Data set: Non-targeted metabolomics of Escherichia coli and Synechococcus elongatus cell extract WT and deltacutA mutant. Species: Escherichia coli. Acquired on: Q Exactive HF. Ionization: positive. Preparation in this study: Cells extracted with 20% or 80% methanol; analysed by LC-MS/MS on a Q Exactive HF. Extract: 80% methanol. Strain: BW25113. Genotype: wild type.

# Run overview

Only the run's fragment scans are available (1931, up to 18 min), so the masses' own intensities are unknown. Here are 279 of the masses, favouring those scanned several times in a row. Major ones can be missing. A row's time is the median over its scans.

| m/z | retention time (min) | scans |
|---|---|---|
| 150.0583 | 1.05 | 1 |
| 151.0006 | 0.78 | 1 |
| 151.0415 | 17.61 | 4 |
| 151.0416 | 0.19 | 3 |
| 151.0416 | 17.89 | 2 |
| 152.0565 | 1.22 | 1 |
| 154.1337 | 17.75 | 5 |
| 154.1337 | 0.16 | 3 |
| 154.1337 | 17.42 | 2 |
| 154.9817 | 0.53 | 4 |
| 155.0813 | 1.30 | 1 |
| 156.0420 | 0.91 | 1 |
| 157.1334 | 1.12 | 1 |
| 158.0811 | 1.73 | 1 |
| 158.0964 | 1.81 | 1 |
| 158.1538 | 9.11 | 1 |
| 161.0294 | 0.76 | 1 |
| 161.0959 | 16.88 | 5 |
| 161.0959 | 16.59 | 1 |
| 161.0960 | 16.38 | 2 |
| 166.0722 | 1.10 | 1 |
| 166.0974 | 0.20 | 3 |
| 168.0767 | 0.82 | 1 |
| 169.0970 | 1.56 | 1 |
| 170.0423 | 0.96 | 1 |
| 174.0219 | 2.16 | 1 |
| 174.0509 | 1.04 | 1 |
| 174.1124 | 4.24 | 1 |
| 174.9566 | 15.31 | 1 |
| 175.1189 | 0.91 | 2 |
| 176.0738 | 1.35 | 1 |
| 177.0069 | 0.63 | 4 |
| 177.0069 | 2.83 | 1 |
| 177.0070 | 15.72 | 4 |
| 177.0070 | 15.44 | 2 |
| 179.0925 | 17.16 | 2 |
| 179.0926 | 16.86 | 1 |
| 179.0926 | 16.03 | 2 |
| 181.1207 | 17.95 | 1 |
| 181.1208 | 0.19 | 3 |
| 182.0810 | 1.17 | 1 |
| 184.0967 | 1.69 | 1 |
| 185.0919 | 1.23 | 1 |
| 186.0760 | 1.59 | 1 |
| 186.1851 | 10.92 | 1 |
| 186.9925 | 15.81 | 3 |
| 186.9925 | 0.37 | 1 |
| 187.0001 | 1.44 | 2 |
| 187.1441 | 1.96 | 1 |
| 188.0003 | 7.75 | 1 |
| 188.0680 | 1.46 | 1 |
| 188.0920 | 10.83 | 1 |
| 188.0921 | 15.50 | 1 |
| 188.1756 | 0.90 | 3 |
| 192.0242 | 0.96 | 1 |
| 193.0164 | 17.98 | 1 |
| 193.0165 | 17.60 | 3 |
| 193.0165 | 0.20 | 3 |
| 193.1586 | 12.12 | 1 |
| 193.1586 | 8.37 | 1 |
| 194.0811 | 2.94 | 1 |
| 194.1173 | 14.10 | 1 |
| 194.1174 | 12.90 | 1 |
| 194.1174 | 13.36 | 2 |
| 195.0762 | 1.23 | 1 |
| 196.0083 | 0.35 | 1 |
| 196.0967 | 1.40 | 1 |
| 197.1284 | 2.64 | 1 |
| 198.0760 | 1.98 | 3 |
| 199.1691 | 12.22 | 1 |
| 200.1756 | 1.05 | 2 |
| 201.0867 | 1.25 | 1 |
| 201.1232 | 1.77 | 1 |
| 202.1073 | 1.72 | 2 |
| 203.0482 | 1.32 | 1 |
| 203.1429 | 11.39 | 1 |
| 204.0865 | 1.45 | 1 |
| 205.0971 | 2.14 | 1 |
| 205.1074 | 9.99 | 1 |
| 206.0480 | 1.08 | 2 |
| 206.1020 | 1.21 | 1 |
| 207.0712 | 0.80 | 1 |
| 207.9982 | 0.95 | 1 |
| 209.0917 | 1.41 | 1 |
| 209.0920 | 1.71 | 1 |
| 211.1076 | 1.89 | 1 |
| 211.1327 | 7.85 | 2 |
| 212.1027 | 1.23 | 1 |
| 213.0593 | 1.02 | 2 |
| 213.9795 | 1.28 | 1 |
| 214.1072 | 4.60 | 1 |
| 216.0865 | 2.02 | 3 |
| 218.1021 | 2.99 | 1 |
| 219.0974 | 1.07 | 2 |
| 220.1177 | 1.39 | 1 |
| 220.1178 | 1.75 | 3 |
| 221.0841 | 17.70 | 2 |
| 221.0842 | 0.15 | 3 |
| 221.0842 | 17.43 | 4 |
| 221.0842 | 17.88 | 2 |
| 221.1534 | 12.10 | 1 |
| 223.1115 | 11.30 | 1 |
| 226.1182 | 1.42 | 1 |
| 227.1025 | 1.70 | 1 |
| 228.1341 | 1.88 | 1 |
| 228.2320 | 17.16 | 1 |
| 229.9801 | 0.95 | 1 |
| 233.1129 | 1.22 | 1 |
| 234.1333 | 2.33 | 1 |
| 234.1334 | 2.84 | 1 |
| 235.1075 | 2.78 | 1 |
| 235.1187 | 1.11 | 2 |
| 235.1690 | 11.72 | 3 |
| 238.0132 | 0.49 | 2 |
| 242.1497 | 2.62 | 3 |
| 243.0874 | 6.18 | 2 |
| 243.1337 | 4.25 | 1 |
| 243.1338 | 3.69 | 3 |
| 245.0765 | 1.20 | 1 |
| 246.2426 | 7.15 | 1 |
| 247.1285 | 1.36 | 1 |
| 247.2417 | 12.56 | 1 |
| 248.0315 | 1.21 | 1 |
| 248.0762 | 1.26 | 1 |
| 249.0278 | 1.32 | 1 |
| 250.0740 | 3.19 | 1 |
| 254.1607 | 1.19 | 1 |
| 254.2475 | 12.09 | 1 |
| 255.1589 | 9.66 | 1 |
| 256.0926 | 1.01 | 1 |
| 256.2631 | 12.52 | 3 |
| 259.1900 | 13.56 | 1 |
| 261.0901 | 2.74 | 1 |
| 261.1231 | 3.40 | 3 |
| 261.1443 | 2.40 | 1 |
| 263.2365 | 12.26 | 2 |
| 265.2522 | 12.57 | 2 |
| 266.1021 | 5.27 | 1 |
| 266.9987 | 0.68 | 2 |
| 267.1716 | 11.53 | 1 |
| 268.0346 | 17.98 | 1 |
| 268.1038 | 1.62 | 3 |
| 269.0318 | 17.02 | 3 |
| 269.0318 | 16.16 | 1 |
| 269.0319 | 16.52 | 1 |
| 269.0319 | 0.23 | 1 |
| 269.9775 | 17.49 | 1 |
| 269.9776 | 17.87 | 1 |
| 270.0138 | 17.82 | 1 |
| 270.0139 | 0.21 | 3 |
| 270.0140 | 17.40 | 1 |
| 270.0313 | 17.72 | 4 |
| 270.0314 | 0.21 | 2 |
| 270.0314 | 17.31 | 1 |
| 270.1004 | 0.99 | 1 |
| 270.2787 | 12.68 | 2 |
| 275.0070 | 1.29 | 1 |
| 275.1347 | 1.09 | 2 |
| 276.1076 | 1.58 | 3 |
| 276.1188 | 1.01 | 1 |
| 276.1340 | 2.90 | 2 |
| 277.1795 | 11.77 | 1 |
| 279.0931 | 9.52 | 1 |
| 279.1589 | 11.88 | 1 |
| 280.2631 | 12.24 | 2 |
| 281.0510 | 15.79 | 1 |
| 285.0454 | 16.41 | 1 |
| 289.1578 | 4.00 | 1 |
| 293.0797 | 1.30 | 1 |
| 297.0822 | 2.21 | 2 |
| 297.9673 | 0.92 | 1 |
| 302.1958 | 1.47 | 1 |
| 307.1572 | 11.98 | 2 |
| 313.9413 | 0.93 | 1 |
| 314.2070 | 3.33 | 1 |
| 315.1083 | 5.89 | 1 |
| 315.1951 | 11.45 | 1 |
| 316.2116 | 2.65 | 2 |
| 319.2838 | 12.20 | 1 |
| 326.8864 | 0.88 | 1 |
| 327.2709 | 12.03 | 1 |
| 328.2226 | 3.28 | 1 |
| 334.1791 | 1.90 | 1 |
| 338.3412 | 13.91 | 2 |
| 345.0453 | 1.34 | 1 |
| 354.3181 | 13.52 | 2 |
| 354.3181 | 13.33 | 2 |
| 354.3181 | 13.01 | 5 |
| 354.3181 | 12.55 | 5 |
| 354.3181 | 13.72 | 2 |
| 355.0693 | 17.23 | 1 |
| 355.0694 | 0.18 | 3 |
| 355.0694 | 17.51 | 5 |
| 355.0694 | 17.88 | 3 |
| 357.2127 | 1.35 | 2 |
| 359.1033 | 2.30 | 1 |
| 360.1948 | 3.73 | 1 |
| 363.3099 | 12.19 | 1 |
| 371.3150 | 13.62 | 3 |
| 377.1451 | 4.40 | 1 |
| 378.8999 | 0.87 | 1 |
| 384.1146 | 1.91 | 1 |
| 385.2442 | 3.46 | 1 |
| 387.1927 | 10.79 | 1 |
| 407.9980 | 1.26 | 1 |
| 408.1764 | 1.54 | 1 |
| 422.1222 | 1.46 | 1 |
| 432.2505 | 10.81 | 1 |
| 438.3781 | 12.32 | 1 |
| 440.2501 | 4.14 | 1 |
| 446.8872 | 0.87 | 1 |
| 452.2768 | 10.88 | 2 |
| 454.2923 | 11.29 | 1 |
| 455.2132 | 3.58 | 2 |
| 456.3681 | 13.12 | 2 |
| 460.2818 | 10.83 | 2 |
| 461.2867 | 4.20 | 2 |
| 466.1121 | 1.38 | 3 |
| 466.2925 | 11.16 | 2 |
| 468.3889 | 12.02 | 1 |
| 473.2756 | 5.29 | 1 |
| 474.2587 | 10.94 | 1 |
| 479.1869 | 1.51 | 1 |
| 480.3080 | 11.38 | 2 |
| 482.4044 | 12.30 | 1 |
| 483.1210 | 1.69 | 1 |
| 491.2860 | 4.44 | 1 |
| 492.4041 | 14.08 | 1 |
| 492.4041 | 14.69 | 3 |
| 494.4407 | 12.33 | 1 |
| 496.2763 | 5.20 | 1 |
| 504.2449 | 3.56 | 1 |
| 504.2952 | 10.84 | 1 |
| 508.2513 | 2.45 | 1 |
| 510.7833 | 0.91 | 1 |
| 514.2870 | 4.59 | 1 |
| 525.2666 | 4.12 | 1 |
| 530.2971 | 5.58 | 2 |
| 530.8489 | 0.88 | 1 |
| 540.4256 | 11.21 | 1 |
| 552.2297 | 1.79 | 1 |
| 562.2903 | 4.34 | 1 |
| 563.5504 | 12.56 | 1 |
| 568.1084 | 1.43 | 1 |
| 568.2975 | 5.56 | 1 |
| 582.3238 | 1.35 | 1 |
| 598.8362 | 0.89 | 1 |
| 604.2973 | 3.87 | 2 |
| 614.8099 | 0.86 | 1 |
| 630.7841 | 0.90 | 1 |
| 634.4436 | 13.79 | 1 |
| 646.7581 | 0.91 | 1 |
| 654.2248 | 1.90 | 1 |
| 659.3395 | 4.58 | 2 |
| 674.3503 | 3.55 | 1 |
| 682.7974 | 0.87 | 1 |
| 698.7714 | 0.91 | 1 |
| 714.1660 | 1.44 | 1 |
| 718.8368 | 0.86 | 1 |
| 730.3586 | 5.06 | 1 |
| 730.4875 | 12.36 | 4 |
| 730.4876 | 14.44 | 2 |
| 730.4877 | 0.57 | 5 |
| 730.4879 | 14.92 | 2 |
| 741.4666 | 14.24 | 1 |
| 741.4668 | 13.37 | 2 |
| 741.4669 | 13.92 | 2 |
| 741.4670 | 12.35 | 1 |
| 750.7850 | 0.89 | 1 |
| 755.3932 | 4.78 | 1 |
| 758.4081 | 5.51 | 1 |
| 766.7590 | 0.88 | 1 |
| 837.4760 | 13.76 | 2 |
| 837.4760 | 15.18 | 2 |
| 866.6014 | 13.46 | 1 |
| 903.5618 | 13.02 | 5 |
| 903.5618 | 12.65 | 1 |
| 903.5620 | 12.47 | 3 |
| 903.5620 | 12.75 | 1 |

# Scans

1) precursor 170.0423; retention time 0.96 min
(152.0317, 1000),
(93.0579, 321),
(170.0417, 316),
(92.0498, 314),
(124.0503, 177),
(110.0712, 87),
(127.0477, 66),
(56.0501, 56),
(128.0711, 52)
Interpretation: Likely glutamic acid, NC(CCC(=O)O)C(=O)O (C5H9NO4, [M+Na]+).
Candidates for C5H9NO4 [M+Na]+, with the chance of each: glutamic acid, NC(CCC(=O)O)C(=O)O 89%; other 11%
Annotated peaks: 170.0417 = precursor; 152.0317 = C5H7NNaO3+ loss of H2O; 56.0501 = C3H6N+

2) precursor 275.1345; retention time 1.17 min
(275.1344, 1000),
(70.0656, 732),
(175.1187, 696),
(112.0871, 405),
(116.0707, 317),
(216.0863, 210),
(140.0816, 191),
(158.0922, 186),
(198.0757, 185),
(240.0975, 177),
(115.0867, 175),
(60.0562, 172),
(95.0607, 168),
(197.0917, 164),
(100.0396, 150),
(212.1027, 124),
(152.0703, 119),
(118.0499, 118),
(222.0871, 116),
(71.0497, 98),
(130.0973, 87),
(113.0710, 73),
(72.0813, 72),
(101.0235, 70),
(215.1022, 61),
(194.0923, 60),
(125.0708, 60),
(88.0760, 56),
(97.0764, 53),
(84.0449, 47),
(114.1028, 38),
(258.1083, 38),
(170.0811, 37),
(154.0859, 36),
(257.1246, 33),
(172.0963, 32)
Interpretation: Formula C10H18N4O5, ion [M+H]+. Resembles 5-carbamimidamido-2-(3-carboxypropanoylamino)pentanoic acid (N=C(N)NCCCC(NC(=O)CCC(=O)O)C(=O)O) but not peak for peak; possibly an isomer.
Annotated peaks: 275.1344 = precursor; 258.1083 = C10H16N3O5+ loss of NH3; 257.1246 = C10H17N4O4+ loss of H2O; 240.0975 = C10H14N3O4+ loss of H2O + NH3; 222.0871 = C10H12N3O3+ loss of 2 H2O + NH3; 216.0863 = C9H14NO5+ loss of CH5N3; 215.1022 = C9H15N2O4+ loss of CH4N2O; 212.1027 = C9H14N3O3+ loss of CH5NO2; 198.0757 = C9H12NO4+ loss of CH7N3O; 197.0917 = C9H13N2O3+ loss of CH6N2O2; 175.1187 = C6H15N4O2+; 158.0922 = C6H12N3O2+; 140.0816 = C6H10N3O+; 116.0707 = C5H10NO2+; 112.0871 = C5H10N3+; 95.0607 = C5H7N2+; 70.0656 = C4H8N+

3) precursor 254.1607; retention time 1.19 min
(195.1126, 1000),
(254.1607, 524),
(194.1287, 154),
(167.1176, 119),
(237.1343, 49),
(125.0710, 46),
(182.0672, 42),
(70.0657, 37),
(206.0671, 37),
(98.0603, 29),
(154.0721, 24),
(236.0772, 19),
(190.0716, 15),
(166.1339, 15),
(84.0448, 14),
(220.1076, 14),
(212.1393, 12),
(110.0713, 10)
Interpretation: [M+H]+ of C11H19N5O2; a weak lead is Verpacamide A, NC(N)=NCCCC1NC(=O)C2CCCN2C1=O or something close to it.
Annotated peaks: 254.1607 = precursor; 237.1343 = C11H17N4O2+ loss of NH3; 195.1126 = C10H15N2O2+ loss of CH5N3; 194.1287 = C10H16N3O+ loss of CH4N2O; 182.0672 = C6H8N5O2+ loss of C5H12; 167.1176 = C9H15N2O+ loss of C2H5N3O; 125.0710 = C6H9N2O+

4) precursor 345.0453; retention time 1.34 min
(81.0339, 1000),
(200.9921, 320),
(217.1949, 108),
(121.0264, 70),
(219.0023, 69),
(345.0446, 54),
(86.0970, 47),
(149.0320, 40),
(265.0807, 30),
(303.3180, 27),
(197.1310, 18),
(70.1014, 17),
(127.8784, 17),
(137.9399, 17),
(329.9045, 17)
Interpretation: C10H15N2O8P, seen as [M+Na]+. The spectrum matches Thymidine 5'-monophosphate, Cc1cn(C2CC(O)C(COP(=O)(O)O)O2)c(=O)[nH]c1=O (MSI level 2).
Annotated peaks: 345.0446 = precursor; 200.9921 = C5H7NaO5P+; 149.0320 = C5H6N2NaO2+; 121.0264 = C5H6NaO2+; 81.0339 = C5H5O+

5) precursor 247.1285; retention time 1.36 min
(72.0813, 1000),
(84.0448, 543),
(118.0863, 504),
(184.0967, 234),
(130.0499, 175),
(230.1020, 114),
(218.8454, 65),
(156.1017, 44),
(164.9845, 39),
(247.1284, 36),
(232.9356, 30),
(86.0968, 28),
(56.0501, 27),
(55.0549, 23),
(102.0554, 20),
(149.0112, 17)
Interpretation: Likely gamma-glutamylvaline, CC(C)C(NC(=O)CCC(N)C(=O)O)C(=O)O (C10H18N2O5, [M+H]+). Class: Carboxylic acids and derivatives.
Candidates for C10H18N2O5 [M+H]+, with the chance of each: gamma-glutamylvaline, CC(C)C(NC(=O)CCC(N)C(=O)O)C(=O)O 71%; 2-amino-5-[[(1S)-1-carboxybutyl]amino]-5-oxopentanoic acid, CCCC(NC(=O)CCC(N)C(=O)O)C(=O)O 4%; other 25%
Annotated peaks: 247.1284 = precursor; 230.1020 = C10H16NO5+ loss of NH3; 184.0967 = C9H14NO3+ loss of CH5NO2; 156.1017 = C8H14NO2+ loss of C2H5NO3; 130.0499 = C5H8NO3+ from *C(=O)CCC(N)C(=O)O; 118.0863 = C5H12NO2+ from *NC(C(=O)O)C(C)C; 84.0448 = C4H6NO+; 72.0813 = C4H10N+ valine immonium

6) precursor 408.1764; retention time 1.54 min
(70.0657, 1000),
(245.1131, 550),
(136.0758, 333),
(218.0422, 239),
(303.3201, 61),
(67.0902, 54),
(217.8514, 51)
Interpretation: [M+H]+ of C19H25N3O7; probably Tyr-Pro-Glu, NC(Cc1ccc(O)cc1)C(=O)N1CCCC1C(=O)NC(CCC(=O)O)C(=O)O or a near isomer.
Annotated peaks: 245.1131 = C10H17N2O5+; 218.0422 = C8H10O7+•; 136.0758 = C8H10NO+; 70.0657 = C4H8N+

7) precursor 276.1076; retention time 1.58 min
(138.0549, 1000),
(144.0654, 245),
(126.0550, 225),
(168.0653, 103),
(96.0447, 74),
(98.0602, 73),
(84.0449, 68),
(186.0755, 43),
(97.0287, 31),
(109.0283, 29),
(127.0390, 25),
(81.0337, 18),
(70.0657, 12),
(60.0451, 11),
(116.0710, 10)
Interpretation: Likely N-Acetylmuramic Acid, CC(=O)NC1C(O)OC(CO)C(O)C1OC(C)C(=O)O (C11H19NO8, [M+H-H2O]+).
Candidates, with the chance of each: N-Acetylmuramic Acid, CC(=O)NC1C(O)OC(CO)C(O)C1OC(C)C(=O)O as [M+H-H2O]+ 77%; CC(O)=NC1C2OCC(O2)C(O)C1OC(C)C(=O)O as [M+H]+ 13%; other 10%
Annotated peaks: 186.0755 = C8H12NO4+ loss of C3H6O3; 168.0653 = C8H10NO3+; 144.0654 = C6H10NO3+; 138.0549 = C7H8NO2+; 126.0550 = C6H8NO2+; 98.0602 = C5H8NO+; 96.0447 = C5H6NO+; 84.0449 = C4H6NO+

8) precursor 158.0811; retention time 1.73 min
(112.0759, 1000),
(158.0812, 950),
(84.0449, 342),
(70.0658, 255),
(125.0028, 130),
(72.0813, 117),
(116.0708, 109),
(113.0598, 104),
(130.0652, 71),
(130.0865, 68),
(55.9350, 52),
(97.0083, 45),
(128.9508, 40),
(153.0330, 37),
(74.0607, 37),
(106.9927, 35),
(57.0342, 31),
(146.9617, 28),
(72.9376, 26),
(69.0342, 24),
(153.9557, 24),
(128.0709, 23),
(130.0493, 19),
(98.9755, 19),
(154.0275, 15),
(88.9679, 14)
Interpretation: Likely N-acetylproline, CC(=O)N1CCCC1C(=O)O (C7H11NO3, [M+H]+).
Candidates for C7H11NO3 [M+H]+, with the chance of each: N-acetylproline, CC(=O)N1CCCC1C(=O)O 77%; other 23%
Annotated peaks: 158.0812 = precursor; 130.0865 = C6H12NO2+ loss of CO; 116.0708 = C5H10NO2+ loss of C2H2O; 113.0598 = C6H9O2+ loss of CH3NO; 112.0759 = C6H10NO+ loss of CH2O2; 84.0449 = C4H6NO+ loss of C3H6O2; 72.0813 = C4H10N+ loss of C3H2O3; 70.0658 = C4H8N+ pyrrolinium (proline/pyrrolidine immonium)

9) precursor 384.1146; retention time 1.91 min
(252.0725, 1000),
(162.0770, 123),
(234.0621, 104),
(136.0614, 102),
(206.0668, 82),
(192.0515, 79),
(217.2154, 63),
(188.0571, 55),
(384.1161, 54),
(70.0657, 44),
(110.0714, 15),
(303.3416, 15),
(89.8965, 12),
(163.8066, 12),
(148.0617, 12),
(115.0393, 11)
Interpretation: Level 2: S-N6-succinyladenosine | C14H17N5O8 | [M+H]+ | O=C(O)CC(Nc1ncnc2c1ncn2C1OC(CO)C(O)C1O)C(=O)O.
Annotated peaks: 384.1161 = precursor; 252.0725 = C9H10N5O4+ from *n1cnc2c(NC(CC(=O)O)C(=O)O)ncnc21; 234.0621 = C9H8N5O3+; 192.0515 = C7H6N5O2+; 188.0571 = C8H6N5O+; 148.0617 = C6H6N5+; 115.0393 = C5H7O3+

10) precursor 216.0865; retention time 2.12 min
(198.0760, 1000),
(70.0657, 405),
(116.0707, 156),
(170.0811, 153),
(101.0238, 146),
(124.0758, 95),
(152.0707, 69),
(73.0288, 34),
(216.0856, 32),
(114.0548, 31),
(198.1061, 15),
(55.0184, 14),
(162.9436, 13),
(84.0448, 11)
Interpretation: Likely Succinyl-L-proline, O=C(O)CCC(=O)N1CCCC1C(=O)O (C9H13NO5, [M+H]+).
Candidates for C9H13NO5 [M+H]+, with the chance of each: Succinyl-L-proline, O=C(O)CCC(=O)N1CCCC1C(=O)O 78%; other 22%
Annotated peaks: 216.0856 = precursor; 198.0760 = C9H12NO4+ loss of H2O; 170.0811 = C8H12NO3+ loss of CH2O2; 152.0707 = C8H10NO2+ loss of CH2O2 + H2O; 124.0758 = C7H10NO+ loss of C2H4O4; 116.0707 = C5H10NO2+ from *N1CCCC1C(=O)O; 101.0238 = C4H5O3+ from *C(=O)CCC(=O)O; 70.0657 = C4H8N+ pyrrolinium (proline/pyrrolidine immonium)

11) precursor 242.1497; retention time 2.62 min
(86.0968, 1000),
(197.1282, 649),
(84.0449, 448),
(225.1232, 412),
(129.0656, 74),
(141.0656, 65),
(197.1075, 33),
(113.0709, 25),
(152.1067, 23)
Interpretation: [M+H]+ of C11H19N3O3; a weak lead is CC(C)CC1NC(=O)C(CCC(N)=O)NC1=O or something close to it. Class: Carboxylic acids and derivatives.
Annotated peaks: 225.1232 = C11H17N2O3+ loss of NH3; 197.1282 = C10H17N2O2+ loss of CH3NO; 141.0656 = C6H9N2O2+; 129.0656 = C5H9N2O2+; 86.0968 = C5H12N+; 84.0449 = C4H6NO+

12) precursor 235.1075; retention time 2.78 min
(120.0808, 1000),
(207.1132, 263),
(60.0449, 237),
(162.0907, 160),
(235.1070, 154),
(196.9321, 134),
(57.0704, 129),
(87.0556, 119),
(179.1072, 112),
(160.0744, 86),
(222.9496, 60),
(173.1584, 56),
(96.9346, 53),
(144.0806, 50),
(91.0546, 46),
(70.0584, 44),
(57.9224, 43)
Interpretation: [M+H]+ of C12H14N2O3; a weak lead is CYCLO(-PHE-SER), O=C1NC(Cc2ccccc2)C(=O)NC1CO or something close to it.
Annotated peaks: 235.1070 = precursor; 207.1132 = C11H15N2O2+ loss of CO; 179.1072 = C11H15O2+ loss of CN2O; 162.0907 = C10H12NO+ loss of C2H3NO2; 144.0806 = C10H10N+ loss of C2H5NO3; 120.0808 = C8H10N+; 91.0546 = C7H7+; 87.0556 = C3H7N2O+; 60.0449 = C2H6NO+; 57.0704 = C4H9+

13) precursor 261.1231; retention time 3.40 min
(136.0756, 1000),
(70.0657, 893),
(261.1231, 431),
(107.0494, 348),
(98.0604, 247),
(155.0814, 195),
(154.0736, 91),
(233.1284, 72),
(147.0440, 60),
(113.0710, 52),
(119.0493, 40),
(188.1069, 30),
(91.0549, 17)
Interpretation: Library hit: cyclo(tyrosyl-prolyl); C14H16N2O3; [M+H]+; O=C1C(Cc2ccc(O)cc2)N=C(O)C2CCCN12.
Annotated peaks: 261.1231 = precursor; 233.1284 = C13H17N2O2+ loss of CO; 188.1069 = C12H14NO+ loss of C2H3NO2; 155.0814 = C7H11N2O2+ from *C1N=C(O)C2CCCN2C1=O; 147.0440 = C9H7O2+; 136.0756 = C8H10NO+ tyrosine immonium; 119.0493 = C8H7O+; 113.0710 = C5H9N2O+; 107.0494 = C7H7O+ hydroxybenzyl; 98.0604 = C5H8NO+; 70.0657 = C4H8N+ pyrrolinium (proline/pyrrolidine immonium)

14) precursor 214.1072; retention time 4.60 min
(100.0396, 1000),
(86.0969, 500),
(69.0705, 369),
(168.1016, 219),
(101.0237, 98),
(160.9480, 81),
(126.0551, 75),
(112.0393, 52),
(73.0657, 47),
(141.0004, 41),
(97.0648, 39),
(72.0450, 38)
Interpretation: [M+H-H2O]+ of C10H17NO5; probably 2-(3-carboxypropanoylamino)-3-methylpentanoic acid, CCC(C)C(NC(=O)CCC(=O)O)C(=O)O or a near isomer.
Annotated peaks: 168.1016 = C9H14NO2+ loss of CH2O2; 126.0551 = C6H8NO2+ loss of C4H8O2; 112.0393 = C5H6NO2+; 101.0237 = C4H5O3+; 100.0396 = C4H6NO2+; 86.0969 = C5H12N+; 73.0657 = C4H9O+; 69.0705 = C5H9+

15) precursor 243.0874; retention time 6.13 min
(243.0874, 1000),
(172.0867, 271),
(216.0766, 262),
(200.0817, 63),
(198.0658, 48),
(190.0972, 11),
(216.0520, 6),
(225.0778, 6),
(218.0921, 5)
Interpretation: Putatively lumichrome (C12H10N4O2, [M+H]+): c1c(C)c(C)cc2nc3nc(O)nc(O)c3nc12.
Annotated peaks: 243.0874 = precursor; 216.0766 = C11H10N3O2+ loss of HCN; 200.0817 = C11H10N3O+ loss of HNCO; 198.0658 = C11H8N3O+ loss of CH3NO; 172.0867 = C10H10N3+ loss of C2HNO2

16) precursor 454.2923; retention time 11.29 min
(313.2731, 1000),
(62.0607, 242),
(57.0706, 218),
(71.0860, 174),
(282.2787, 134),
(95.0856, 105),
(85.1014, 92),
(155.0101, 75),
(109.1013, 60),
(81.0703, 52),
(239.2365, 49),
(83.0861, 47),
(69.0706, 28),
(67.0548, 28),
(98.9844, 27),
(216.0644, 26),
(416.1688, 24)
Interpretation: LPE 16:0, C21H44NO7P, [M+H]+; lysophosphatidylethanolamine by its class-specific fragments.
Annotated peaks: 313.2731 = C19H37O3+; 282.2787 = C18H36NO+; 239.2365 = C16H31O+; 155.0101 = C3H8O5P+; 109.1013 = C8H13+; 95.0856 = C7H11+; 85.1014 = C6H13+; 83.0861 = C6H11+; 81.0703 = C6H9+; 71.0860 = C5H11+; 62.0607 = C2H8NO+; 57.0706 = C4H9+

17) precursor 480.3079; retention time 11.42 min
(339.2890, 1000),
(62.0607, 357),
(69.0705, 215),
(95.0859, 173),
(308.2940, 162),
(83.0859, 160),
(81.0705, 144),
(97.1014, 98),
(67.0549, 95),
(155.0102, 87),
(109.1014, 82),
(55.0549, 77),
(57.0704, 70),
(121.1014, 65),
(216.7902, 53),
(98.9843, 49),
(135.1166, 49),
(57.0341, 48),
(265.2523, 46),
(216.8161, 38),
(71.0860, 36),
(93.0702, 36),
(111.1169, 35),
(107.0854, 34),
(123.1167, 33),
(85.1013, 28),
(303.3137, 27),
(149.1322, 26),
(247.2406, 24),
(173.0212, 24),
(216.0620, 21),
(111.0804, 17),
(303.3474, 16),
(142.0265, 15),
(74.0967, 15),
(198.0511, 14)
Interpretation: Lipid: LPE 18:1 (C23H46NO7P, [M+H]+).
Annotated peaks: 339.2890 = C21H39O3+; 308.2940 = C20H38NO+; 265.2523 = C18H33O+; 155.0102 = C3H8O5P+; 135.1166 = C10H15+; 121.1014 = C9H13+; 109.1014 = C8H13+; 98.9843 = H4O4P+; 97.1014 = C7H13+; 95.0859 = C7H11+; 83.0859 = C6H11+; 81.0705 = C6H9+; 69.0705 = C5H9+; 67.0549 = C5H7+; 62.0607 = C2H8NO+; 57.0704 = C4H9+; 57.0341 = C3H5O+; 55.0549 = C4H7+

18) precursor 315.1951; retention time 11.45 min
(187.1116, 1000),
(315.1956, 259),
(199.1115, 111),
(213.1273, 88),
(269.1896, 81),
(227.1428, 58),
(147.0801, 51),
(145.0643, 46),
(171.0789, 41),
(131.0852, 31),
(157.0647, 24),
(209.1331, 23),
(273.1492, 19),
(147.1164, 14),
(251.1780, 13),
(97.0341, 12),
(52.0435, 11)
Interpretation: Putatively 1,4a-dimethyl-9-oxo-7-propan-2-yl-3,4,10,10a-tetrahydro-2H-phenanthrene-1-carboxylic acid (C20H26O3, [M+H]+): CC(C)c1ccc2c(c1)C(=O)CC1C(C)(C(=O)O)CCCC21C.
Annotated peaks: 315.1956 = precursor; 273.1492 = C17H21O3+ loss of C3H6; 269.1896 = C19H25O+ loss of CH2O2; 227.1428 = C16H19O+ loss of C4H8O2; 213.1273 = C15H17O+; 209.1331 = C16H17+; 199.1115 = C14H15O+; 187.1116 = C13H15O+; 147.0801 = C10H11O+; 145.0643 = C10H9O+; 131.0852 = C10H11+

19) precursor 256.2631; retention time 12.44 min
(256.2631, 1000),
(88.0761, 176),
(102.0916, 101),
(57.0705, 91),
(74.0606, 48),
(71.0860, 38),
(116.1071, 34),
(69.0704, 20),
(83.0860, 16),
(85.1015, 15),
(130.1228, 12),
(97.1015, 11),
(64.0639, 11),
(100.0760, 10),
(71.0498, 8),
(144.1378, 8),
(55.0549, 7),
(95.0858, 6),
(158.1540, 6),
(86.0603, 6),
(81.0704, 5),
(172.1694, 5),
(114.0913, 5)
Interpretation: [M+H]+ of C16H33NO; probably Palmitamide, CCCCCCCCCCCCCCCC(N)=O or a near isomer. Class: Fatty Acyls.
Annotated peaks: 256.2631 = precursor; 144.1378 = C8H18NO+; 130.1228 = C7H16NO+; 116.1071 = C6H14NO+; 102.0916 = C5H12NO+; 100.0760 = C5H10NO+; 97.1015 = C7H13+; 88.0761 = C4H10NO+; 85.1015 = C6H13+; 83.0860 = C6H11+; 74.0606 = C3H8NO+; 71.0860 = C5H11+; 71.0498 = C4H7O+; 69.0704 = C5H9+; 57.0705 = C4H9+; 55.0549 = C4H7+

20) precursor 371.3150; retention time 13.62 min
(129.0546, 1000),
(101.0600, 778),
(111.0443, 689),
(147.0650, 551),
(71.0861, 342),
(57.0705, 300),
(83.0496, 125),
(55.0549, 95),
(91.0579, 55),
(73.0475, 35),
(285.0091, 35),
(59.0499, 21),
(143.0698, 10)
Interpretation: C22H42O4, seen as [M+H]+. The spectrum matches Di(2-ethylhexyl) adipate, CCCCC(CC)COC(=O)CCCCC(=O)OCC(CC)CCCC (MSI level 2).
Annotated peaks: 147.0650 = C6H11O4+; 129.0546 = C6H9O3+; 111.0443 = C6H7O2+; 101.0600 = C5H9O2+; 83.0496 = C5H7O+; 71.0861 = C5H11+; 57.0705 = C4H9+ from *CCCC; 55.0549 = C4H7+

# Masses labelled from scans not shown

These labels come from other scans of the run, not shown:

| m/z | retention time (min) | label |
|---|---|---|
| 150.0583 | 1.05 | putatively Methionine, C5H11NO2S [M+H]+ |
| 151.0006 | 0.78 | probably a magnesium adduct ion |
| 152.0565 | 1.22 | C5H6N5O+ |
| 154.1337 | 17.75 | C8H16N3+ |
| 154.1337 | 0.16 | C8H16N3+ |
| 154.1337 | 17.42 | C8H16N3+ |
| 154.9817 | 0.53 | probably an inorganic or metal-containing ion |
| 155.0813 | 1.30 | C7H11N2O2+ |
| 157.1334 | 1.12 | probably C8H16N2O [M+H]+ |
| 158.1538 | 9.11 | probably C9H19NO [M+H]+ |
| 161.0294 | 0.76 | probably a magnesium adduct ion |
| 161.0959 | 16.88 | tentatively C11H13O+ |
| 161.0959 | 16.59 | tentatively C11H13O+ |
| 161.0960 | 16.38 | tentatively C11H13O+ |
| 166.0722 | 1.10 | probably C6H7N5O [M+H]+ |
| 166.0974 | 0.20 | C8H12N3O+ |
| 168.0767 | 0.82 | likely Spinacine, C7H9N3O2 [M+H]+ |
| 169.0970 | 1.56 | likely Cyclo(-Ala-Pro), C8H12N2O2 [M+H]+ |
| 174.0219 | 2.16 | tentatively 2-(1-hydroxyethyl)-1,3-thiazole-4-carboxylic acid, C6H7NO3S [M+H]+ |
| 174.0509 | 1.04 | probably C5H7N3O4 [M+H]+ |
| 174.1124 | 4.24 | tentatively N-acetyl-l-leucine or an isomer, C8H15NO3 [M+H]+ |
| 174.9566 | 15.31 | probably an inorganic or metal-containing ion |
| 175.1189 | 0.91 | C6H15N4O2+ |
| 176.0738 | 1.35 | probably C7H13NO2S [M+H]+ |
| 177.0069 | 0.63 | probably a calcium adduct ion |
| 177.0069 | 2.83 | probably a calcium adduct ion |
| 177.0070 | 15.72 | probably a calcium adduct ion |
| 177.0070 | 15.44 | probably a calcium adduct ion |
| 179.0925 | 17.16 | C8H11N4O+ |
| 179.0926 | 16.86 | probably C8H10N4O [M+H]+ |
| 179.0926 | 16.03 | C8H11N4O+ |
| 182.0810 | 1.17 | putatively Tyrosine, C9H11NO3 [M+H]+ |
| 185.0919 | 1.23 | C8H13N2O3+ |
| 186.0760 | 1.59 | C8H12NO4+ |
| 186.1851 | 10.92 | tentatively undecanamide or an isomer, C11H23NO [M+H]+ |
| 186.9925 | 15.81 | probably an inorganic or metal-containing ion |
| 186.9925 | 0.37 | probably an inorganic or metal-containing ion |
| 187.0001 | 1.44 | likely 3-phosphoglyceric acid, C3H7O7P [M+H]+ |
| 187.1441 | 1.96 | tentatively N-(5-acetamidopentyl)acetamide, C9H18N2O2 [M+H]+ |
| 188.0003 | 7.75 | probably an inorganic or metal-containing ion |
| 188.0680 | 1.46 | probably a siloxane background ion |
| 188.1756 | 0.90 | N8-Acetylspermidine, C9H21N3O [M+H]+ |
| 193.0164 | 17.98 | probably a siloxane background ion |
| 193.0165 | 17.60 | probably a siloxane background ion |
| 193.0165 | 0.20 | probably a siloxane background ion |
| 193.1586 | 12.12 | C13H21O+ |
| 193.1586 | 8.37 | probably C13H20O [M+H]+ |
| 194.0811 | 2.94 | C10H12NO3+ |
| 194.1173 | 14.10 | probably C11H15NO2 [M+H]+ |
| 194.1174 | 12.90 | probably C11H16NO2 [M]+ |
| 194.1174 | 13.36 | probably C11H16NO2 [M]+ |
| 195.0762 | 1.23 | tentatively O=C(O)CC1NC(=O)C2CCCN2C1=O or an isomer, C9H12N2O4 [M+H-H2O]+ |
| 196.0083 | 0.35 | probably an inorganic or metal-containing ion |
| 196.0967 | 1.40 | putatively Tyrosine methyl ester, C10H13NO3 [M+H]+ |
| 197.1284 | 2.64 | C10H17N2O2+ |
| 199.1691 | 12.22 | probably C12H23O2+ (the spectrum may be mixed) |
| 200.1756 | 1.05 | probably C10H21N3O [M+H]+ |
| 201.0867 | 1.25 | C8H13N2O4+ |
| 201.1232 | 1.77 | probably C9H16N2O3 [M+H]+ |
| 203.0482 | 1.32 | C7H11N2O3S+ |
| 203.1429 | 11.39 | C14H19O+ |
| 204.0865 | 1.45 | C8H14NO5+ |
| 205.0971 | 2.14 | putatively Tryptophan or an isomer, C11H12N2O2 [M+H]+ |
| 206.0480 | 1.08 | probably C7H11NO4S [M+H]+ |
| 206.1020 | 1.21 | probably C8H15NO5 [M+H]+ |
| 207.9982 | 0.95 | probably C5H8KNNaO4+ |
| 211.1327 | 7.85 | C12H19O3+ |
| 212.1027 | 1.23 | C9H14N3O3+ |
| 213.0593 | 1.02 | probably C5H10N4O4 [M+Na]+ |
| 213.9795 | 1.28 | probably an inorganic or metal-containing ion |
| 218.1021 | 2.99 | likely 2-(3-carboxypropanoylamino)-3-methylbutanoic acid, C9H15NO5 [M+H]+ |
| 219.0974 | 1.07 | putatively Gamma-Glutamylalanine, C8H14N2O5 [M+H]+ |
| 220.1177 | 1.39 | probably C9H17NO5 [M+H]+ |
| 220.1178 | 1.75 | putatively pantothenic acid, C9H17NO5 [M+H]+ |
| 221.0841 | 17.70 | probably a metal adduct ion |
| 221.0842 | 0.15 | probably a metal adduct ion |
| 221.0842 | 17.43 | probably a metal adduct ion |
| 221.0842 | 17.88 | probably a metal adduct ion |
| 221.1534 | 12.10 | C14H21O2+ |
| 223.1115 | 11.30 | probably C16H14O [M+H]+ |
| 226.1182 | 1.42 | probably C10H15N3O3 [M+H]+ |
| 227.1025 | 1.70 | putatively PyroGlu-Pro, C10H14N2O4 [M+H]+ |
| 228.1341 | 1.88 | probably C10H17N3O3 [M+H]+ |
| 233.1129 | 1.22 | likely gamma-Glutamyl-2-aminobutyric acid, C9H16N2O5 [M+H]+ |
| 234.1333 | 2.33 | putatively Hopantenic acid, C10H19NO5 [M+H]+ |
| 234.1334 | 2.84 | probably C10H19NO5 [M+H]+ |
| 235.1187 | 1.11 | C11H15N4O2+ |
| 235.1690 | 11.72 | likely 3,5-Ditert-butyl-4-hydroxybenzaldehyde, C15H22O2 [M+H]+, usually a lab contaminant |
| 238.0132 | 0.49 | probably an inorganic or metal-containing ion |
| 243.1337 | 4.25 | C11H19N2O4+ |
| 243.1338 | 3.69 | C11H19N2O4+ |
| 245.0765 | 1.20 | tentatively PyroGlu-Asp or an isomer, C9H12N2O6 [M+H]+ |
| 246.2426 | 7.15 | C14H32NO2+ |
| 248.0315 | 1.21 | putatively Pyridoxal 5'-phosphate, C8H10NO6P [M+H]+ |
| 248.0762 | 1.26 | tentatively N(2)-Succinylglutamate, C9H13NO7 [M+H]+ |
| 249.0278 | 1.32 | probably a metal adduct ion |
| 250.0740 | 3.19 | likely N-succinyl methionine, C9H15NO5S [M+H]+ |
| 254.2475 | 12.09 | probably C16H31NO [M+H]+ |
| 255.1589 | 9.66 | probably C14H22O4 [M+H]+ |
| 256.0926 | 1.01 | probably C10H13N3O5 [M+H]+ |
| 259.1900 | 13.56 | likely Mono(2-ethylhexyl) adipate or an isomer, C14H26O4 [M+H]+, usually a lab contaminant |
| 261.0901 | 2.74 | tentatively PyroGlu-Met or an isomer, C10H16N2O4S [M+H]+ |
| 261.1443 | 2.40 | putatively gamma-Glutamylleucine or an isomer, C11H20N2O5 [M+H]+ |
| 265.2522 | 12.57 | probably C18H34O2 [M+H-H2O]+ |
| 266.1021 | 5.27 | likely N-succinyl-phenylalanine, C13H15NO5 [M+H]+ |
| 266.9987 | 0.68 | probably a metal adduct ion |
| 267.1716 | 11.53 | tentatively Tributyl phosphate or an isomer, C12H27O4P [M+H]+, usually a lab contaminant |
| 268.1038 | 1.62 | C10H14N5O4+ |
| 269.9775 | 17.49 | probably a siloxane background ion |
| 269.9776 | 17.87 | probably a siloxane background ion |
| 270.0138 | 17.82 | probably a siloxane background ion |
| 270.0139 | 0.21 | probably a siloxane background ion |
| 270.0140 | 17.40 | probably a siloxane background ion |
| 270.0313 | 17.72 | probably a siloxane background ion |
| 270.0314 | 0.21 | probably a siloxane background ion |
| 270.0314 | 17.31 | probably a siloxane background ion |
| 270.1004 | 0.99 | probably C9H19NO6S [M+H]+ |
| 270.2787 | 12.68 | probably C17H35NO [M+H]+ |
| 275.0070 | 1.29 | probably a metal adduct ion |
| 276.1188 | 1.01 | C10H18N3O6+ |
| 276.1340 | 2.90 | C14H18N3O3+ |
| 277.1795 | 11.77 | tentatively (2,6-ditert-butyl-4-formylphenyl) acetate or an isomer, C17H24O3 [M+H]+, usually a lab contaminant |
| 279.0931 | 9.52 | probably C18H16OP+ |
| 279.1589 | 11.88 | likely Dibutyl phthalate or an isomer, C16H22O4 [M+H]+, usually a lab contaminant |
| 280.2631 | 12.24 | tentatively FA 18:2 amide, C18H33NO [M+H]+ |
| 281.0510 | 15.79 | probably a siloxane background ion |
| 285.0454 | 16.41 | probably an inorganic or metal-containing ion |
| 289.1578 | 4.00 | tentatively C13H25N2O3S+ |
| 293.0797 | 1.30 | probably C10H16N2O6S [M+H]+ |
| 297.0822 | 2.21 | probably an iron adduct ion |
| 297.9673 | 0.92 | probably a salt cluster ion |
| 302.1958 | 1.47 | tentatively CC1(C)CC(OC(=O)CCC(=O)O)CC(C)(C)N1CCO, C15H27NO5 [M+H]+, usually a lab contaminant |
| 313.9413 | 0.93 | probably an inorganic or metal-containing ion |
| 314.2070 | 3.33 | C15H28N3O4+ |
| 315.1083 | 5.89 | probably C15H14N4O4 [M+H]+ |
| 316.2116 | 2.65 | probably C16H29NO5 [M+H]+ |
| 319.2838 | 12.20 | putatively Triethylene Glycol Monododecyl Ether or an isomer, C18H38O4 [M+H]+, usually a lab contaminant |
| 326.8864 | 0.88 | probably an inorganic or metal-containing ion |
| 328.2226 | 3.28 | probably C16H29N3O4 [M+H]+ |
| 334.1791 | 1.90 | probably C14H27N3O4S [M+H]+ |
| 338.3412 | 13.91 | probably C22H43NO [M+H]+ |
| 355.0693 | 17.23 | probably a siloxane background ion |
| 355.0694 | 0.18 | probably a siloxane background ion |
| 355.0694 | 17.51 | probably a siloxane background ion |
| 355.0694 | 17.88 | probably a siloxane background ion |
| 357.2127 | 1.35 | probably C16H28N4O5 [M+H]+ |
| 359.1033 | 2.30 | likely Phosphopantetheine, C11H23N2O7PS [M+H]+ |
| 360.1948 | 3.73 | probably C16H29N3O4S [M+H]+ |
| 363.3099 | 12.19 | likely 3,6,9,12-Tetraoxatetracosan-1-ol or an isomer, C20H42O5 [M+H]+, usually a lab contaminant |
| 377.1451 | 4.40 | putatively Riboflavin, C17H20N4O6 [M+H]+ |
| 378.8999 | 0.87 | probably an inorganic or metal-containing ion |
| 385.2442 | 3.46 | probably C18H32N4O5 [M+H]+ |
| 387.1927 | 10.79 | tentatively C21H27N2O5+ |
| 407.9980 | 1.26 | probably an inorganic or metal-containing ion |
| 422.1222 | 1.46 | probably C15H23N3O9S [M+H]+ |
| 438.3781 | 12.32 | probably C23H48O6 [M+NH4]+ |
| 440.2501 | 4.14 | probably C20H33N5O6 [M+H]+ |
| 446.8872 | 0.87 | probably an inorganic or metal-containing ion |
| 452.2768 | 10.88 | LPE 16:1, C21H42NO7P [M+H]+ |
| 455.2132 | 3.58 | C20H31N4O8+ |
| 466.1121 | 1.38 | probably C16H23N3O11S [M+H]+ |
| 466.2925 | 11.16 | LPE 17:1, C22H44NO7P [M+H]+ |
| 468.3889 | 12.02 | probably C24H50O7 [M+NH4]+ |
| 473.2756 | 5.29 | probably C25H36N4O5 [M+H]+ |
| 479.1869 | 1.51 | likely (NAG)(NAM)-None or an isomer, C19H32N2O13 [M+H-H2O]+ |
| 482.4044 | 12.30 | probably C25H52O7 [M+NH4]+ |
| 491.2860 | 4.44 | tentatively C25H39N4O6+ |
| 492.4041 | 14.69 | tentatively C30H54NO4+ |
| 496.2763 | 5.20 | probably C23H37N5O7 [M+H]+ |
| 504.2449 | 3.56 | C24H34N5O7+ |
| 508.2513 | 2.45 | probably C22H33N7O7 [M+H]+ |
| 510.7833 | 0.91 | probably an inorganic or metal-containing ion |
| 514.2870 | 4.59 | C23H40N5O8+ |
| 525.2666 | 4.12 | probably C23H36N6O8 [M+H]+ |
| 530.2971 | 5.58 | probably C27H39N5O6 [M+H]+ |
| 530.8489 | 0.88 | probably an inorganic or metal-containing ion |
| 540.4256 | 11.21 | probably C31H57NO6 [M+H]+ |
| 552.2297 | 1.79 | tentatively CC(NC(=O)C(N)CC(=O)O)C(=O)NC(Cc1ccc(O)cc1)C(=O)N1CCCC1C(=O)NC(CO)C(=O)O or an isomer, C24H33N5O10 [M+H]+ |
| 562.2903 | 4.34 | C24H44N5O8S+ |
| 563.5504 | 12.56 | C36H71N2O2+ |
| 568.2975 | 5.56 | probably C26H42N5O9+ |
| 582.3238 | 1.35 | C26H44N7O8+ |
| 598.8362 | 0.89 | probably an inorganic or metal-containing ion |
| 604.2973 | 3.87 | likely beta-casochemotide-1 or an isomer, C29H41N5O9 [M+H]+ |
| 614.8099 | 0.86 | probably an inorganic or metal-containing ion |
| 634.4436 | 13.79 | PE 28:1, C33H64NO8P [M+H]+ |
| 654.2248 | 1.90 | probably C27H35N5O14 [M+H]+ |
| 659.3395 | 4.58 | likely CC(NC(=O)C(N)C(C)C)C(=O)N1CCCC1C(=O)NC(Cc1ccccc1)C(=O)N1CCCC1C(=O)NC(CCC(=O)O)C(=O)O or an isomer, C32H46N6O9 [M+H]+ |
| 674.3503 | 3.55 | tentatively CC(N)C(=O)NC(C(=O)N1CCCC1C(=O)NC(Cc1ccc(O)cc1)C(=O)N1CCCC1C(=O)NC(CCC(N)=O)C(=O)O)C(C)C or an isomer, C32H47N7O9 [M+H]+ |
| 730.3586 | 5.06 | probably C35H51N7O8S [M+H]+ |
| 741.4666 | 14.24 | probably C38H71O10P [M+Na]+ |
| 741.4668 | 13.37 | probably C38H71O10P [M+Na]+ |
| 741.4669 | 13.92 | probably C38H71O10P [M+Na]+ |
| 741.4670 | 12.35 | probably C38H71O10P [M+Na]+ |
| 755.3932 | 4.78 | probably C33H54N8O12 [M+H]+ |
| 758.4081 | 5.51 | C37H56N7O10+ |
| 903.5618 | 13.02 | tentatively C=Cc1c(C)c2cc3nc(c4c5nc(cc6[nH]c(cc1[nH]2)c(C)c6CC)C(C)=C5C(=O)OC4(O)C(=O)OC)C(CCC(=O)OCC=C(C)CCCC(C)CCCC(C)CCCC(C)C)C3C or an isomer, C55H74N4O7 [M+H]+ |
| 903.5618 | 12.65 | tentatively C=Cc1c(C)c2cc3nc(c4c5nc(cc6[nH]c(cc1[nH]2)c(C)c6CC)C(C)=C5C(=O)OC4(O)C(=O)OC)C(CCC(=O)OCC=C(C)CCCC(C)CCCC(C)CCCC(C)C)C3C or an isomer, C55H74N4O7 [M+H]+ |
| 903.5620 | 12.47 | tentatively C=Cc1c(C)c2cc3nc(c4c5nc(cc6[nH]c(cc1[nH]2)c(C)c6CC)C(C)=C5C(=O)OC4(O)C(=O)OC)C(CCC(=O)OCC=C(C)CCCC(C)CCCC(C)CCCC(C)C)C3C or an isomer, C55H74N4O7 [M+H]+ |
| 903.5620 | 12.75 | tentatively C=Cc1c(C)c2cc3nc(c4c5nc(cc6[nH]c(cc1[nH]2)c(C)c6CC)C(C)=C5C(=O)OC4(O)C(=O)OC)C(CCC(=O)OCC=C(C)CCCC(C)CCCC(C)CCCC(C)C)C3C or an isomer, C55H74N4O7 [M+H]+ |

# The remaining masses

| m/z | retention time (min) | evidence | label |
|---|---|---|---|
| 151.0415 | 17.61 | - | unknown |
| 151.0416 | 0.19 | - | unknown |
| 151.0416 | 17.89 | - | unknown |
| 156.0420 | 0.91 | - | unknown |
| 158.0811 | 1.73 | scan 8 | likely N-acetylproline, C7H11NO3 [M+H]+ |
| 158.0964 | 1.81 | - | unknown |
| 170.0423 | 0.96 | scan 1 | likely glutamic acid, C5H9NO4 [M+Na]+ |
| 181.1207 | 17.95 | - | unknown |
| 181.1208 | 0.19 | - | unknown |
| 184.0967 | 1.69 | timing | probably [M+H-2H2O]+ of the molecule that gives 220.1178 (putatively pantothenic acid) |
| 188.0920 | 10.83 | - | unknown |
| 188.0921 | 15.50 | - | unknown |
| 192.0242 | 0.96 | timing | probably [M+2Na-H]+ of the molecule that gives 170.0423 (likely glutamic acid) |
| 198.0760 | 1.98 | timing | probably [M+H-H2O]+ of the molecule that gives 216.0865 (likely Succinyl-L-proline) |
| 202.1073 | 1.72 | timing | probably [M+H-H2O]+ of the molecule that gives 220.1178 (putatively pantothenic acid) |
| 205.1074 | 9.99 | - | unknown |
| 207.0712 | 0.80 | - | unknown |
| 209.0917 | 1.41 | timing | probably [M+H-NH3]+ of the molecule that gives 226.1182 (C10H15N3O3) |
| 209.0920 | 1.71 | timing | probably [M+H-H2O]+ of the molecule that gives 227.1025 (putatively PyroGlu-Pro) |
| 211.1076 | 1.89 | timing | probably [M+H-NH3]+ of the molecule that gives 228.1341 (C10H17N3O3) |
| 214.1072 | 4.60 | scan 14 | likely 2-(3-carboxypropanoylamino)-3-methylpentanoic acid or an isomer, C10H17NO5 [M+H-H2O]+ |
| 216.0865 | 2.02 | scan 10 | likely Succinyl-L-proline, C9H13NO5 [M+H]+ |
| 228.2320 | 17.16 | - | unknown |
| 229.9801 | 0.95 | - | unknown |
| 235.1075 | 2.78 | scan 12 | tentatively CYCLO(-PHE-SER) or an isomer, C12H14N2O3 [M+H]+ |
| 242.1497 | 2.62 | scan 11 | tentatively CC(C)CC1NC(=O)C(CCC(N)=O)NC1=O or an isomer, C11H19N3O3 [M+H]+ |
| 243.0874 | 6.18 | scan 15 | putatively lumichrome, C12H10N4O2 [M+H]+ |
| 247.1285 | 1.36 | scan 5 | likely gamma-glutamylvaline, C10H18N2O5 [M+H]+ |
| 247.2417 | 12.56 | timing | probably [M+H-2H2O]+ of the molecule that gives 265.2522 (C18H34O2) |
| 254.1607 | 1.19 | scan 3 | tentatively Verpacamide A or an isomer, C11H19N5O2 [M+H]+ |
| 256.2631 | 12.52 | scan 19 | likely Palmitamide or an isomer, C16H33NO [M+H]+, usually a lab contaminant |
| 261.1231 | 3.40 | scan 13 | putatively cyclo(tyrosyl-prolyl), C14H16N2O3 [M+H]+ |
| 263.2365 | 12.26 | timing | probably [M+H-NH3]+ of the molecule that gives 280.2631 (tentatively FA 18:2 amide) |
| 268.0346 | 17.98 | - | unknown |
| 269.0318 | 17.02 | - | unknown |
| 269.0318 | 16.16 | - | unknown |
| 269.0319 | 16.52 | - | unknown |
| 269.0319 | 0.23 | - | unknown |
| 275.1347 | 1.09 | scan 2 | tentatively 5-carbamimidamido-2-(3-carboxypropanoylamino)pentanoic acid or an isomer, C10H18N4O5 [M+H]+ |
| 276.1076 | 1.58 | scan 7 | likely N-Acetylmuramic Acid, C11H19NO8 [M+H-H2O]+ |
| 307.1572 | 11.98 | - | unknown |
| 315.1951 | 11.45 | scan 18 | putatively 1,4a-dimethyl-9-oxo-7-propan-2-yl-3,4,10,10a-tetrahydro-2H-phenanthrene-1-carboxylic acid, C20H26O3 [M+H]+ |
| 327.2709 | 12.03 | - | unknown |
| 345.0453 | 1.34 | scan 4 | putatively Thymidine 5'-monophosphate, C10H15N2O8P [M+Na]+ |
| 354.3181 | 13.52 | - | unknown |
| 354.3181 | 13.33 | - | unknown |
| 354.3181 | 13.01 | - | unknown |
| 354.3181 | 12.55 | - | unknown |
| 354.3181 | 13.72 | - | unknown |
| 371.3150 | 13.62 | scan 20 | putatively Di(2-ethylhexyl) adipate, C22H42O4 [M+H]+, usually a lab contaminant |
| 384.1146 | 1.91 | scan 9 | putatively S-N6-succinyladenosine, C14H17N5O8 [M+H]+ |
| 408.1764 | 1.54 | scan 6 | likely Tyr-Pro-Glu or an isomer, C19H25N3O7 [M+H]+ |
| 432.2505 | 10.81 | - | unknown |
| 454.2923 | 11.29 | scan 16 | LPE 16:0, C21H44NO7P [M+H]+ |
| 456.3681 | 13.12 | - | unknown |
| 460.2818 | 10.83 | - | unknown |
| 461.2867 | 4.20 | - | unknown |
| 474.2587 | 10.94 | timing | probably [M+Na]+ of the molecule that gives 452.2768 (LPE 16:1) |
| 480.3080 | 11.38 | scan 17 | LPE 18:1, C23H46NO7P [M+H]+ |
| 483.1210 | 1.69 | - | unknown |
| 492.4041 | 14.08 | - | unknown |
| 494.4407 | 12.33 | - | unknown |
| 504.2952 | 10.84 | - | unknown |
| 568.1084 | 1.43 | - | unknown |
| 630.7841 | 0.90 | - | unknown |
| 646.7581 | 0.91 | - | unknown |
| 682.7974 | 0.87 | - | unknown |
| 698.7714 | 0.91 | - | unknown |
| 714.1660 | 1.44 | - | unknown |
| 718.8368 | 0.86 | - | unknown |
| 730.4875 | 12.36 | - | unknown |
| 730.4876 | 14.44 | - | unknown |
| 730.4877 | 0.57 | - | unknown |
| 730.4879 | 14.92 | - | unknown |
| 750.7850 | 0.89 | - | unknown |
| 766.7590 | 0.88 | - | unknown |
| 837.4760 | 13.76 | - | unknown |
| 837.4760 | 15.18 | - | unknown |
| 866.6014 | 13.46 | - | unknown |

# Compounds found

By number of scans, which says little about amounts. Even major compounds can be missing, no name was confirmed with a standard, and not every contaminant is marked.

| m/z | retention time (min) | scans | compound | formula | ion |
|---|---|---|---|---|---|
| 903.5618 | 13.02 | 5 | tentatively C=Cc1c(C)c2cc3nc(c4c5nc(cc6[nH]c(cc1[nH]2)c(C)c6CC)C(C)=C5C(=O)OC4(O)C(=O)OC)C(CCC(=O)OCC=C(C)CCCC(C)CCCC(C)CCCC(C)C)C3C or an isomer | C55H74N4O7 | [M+H]+ |
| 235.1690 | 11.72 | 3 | likely 3,5-Ditert-butyl-4-hydroxybenzaldehyde, usually a lab contaminant | C15H22O2 | [M+H]+ |
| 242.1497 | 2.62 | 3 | tentatively CC(C)CC1NC(=O)C(CCC(N)=O)NC1=O or an isomer | C11H19N3O3 | [M+H]+ |
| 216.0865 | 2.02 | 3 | likely Succinyl-L-proline | C9H13NO5 | [M+H]+ |
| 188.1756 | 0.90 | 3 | N8-Acetylspermidine | C9H21N3O | [M+H]+ |
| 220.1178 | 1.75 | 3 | putatively pantothenic acid | C9H17NO5 | [M+H]+ |
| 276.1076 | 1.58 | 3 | likely N-Acetylmuramic Acid | C11H19NO8 | [M+H-H2O]+ |
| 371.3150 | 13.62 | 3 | putatively Di(2-ethylhexyl) adipate, usually a lab contaminant | C22H42O4 | [M+H]+ |
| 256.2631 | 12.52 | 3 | likely Palmitamide or an isomer, usually a lab contaminant | C16H33NO | [M+H]+ |
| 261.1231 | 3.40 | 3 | putatively cyclo(tyrosyl-prolyl) | C14H16N2O3 | [M+H]+ |
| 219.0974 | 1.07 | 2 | putatively Gamma-Glutamylalanine | C8H14N2O5 | [M+H]+ |
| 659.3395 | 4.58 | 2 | likely CC(NC(=O)C(N)C(C)C)C(=O)N1CCCC1C(=O)NC(Cc1ccccc1)C(=O)N1CCCC1C(=O)NC(CCC(=O)O)C(=O)O or an isomer | C32H46N6O9 | [M+H]+ |
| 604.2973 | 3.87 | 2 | likely beta-casochemotide-1 or an isomer | C29H41N5O9 | [M+H]+ |
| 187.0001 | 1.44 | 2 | likely 3-phosphoglyceric acid | C3H7O7P | [M+H]+ |
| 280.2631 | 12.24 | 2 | tentatively FA 18:2 amide | C18H33NO | [M+H]+ |
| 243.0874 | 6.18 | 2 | putatively lumichrome | C12H10N4O2 | [M+H]+ |
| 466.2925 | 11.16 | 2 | LPE 17:1 | C22H44NO7P | [M+H]+ |
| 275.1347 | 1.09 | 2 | tentatively 5-carbamimidamido-2-(3-carboxypropanoylamino)pentanoic acid or an isomer | C10H18N4O5 | [M+H]+ |
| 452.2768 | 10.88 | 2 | LPE 16:1 | C21H42NO7P | [M+H]+ |
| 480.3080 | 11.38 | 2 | LPE 18:1 | C23H46NO7P | [M+H]+ |
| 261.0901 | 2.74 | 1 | tentatively PyroGlu-Met or an isomer | C10H16N2O4S | [M+H]+ |
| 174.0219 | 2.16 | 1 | tentatively 2-(1-hydroxyethyl)-1,3-thiazole-4-carboxylic acid | C6H7NO3S | [M+H]+ |
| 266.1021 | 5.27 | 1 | likely N-succinyl-phenylalanine | C13H15NO5 | [M+H]+ |
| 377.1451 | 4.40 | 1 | putatively Riboflavin | C17H20N4O6 | [M+H]+ |
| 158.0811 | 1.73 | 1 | likely N-acetylproline | C7H11NO3 | [M+H]+ |
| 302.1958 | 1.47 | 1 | tentatively CC1(C)CC(OC(=O)CCC(=O)O)CC(C)(C)N1CCO, usually a lab contaminant | C15H27NO5 | [M+H]+ |
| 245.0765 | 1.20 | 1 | tentatively PyroGlu-Asp or an isomer | C9H12N2O6 | [M+H]+ |
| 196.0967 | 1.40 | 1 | putatively Tyrosine methyl ester | C10H13NO3 | [M+H]+ |
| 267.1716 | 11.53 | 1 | tentatively Tributyl phosphate or an isomer, usually a lab contaminant | C12H27O4P | [M+H]+ |
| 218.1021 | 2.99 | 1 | likely 2-(3-carboxypropanoylamino)-3-methylbutanoic acid | C9H15NO5 | [M+H]+ |
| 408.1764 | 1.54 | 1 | likely Tyr-Pro-Glu or an isomer | C19H25N3O7 | [M+H]+ |
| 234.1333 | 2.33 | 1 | putatively Hopantenic acid | C10H19NO5 | [M+H]+ |
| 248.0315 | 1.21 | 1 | putatively Pyridoxal 5'-phosphate | C8H10NO6P | [M+H]+ |
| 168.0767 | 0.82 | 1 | likely Spinacine | C7H9N3O2 | [M+H]+ |
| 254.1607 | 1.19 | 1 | tentatively Verpacamide A or an isomer | C11H19N5O2 | [M+H]+ |
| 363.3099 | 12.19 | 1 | likely 3,6,9,12-Tetraoxatetracosan-1-ol or an isomer, usually a lab contaminant | C20H42O5 | [M+H]+ |
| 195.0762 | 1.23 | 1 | tentatively O=C(O)CC1NC(=O)C2CCCN2C1=O or an isomer | C9H12N2O4 | [M+H-H2O]+ |
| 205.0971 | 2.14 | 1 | putatively Tryptophan or an isomer | C11H12N2O2 | [M+H]+ |
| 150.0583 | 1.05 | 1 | putatively Methionine | C5H11NO2S | [M+H]+ |
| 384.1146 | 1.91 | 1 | putatively S-N6-succinyladenosine | C14H17N5O8 | [M+H]+ |
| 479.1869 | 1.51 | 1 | likely (NAG)(NAM)-None or an isomer | C19H32N2O13 | [M+H-H2O]+ |
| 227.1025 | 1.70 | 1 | putatively PyroGlu-Pro | C10H14N2O4 | [M+H]+ |
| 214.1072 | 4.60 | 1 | likely 2-(3-carboxypropanoylamino)-3-methylpentanoic acid or an isomer | C10H17NO5 | [M+H-H2O]+ |
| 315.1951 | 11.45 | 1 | putatively 1,4a-dimethyl-9-oxo-7-propan-2-yl-3,4,10,10a-tetrahydro-2H-phenanthrene-1-carboxylic acid | C20H26O3 | [M+H]+ |
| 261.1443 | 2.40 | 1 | putatively gamma-Glutamylleucine or an isomer | C11H20N2O5 | [M+H]+ |
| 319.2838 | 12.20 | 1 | putatively Triethylene Glycol Monododecyl Ether or an isomer, usually a lab contaminant | C18H38O4 | [M+H]+ |
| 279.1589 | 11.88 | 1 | likely Dibutyl phthalate or an isomer, usually a lab contaminant | C16H22O4 | [M+H]+ |
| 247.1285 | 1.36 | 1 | likely gamma-glutamylvaline | C10H18N2O5 | [M+H]+ |
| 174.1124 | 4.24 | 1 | tentatively N-acetyl-l-leucine or an isomer | C8H15NO3 | [M+H]+ |
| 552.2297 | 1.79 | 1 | tentatively CC(NC(=O)C(N)CC(=O)O)C(=O)NC(Cc1ccc(O)cc1)C(=O)N1CCCC1C(=O)NC(CO)C(=O)O or an isomer | C24H33N5O10 | [M+H]+ |
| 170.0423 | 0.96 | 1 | likely glutamic acid | C5H9NO4 | [M+Na]+ |
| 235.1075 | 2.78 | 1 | tentatively CYCLO(-PHE-SER) or an isomer | C12H14N2O3 | [M+H]+ |
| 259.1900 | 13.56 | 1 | likely Mono(2-ethylhexyl) adipate or an isomer, usually a lab contaminant | C14H26O4 | [M+H]+ |
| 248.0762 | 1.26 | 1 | tentatively N(2)-Succinylglutamate | C9H13NO7 | [M+H]+ |
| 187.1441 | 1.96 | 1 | tentatively N-(5-acetamidopentyl)acetamide | C9H18N2O2 | [M+H]+ |
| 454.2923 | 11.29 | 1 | LPE 16:0 | C21H44NO7P | [M+H]+ |
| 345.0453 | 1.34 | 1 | putatively Thymidine 5'-monophosphate | C10H15N2O8P | [M+Na]+ |
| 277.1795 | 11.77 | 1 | tentatively (2,6-ditert-butyl-4-formylphenyl) acetate or an isomer, usually a lab contaminant | C17H24O3 | [M+H]+ |
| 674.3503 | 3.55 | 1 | tentatively CC(N)C(=O)NC(C(=O)N1CCCC1C(=O)NC(Cc1ccc(O)cc1)C(=O)N1CCCC1C(=O)NC(CCC(N)=O)C(=O)O)C(C)C or an isomer | C32H47N7O9 | [M+H]+ |
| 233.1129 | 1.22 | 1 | likely gamma-Glutamyl-2-aminobutyric acid | C9H16N2O5 | [M+H]+ |
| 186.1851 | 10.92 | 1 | tentatively undecanamide or an isomer | C11H23NO | [M+H]+ |
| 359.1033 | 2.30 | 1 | likely Phosphopantetheine | C11H23N2O7PS | [M+H]+ |
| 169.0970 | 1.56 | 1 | likely Cyclo(-Ala-Pro) | C8H12N2O2 | [M+H]+ |
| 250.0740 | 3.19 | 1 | likely N-succinyl methionine | C9H15NO5S | [M+H]+ |
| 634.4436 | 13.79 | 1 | PE 28:1 | C33H64NO8P | [M+H]+ |
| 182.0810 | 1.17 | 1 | putatively Tyrosine | C9H11NO3 | [M+H]+ |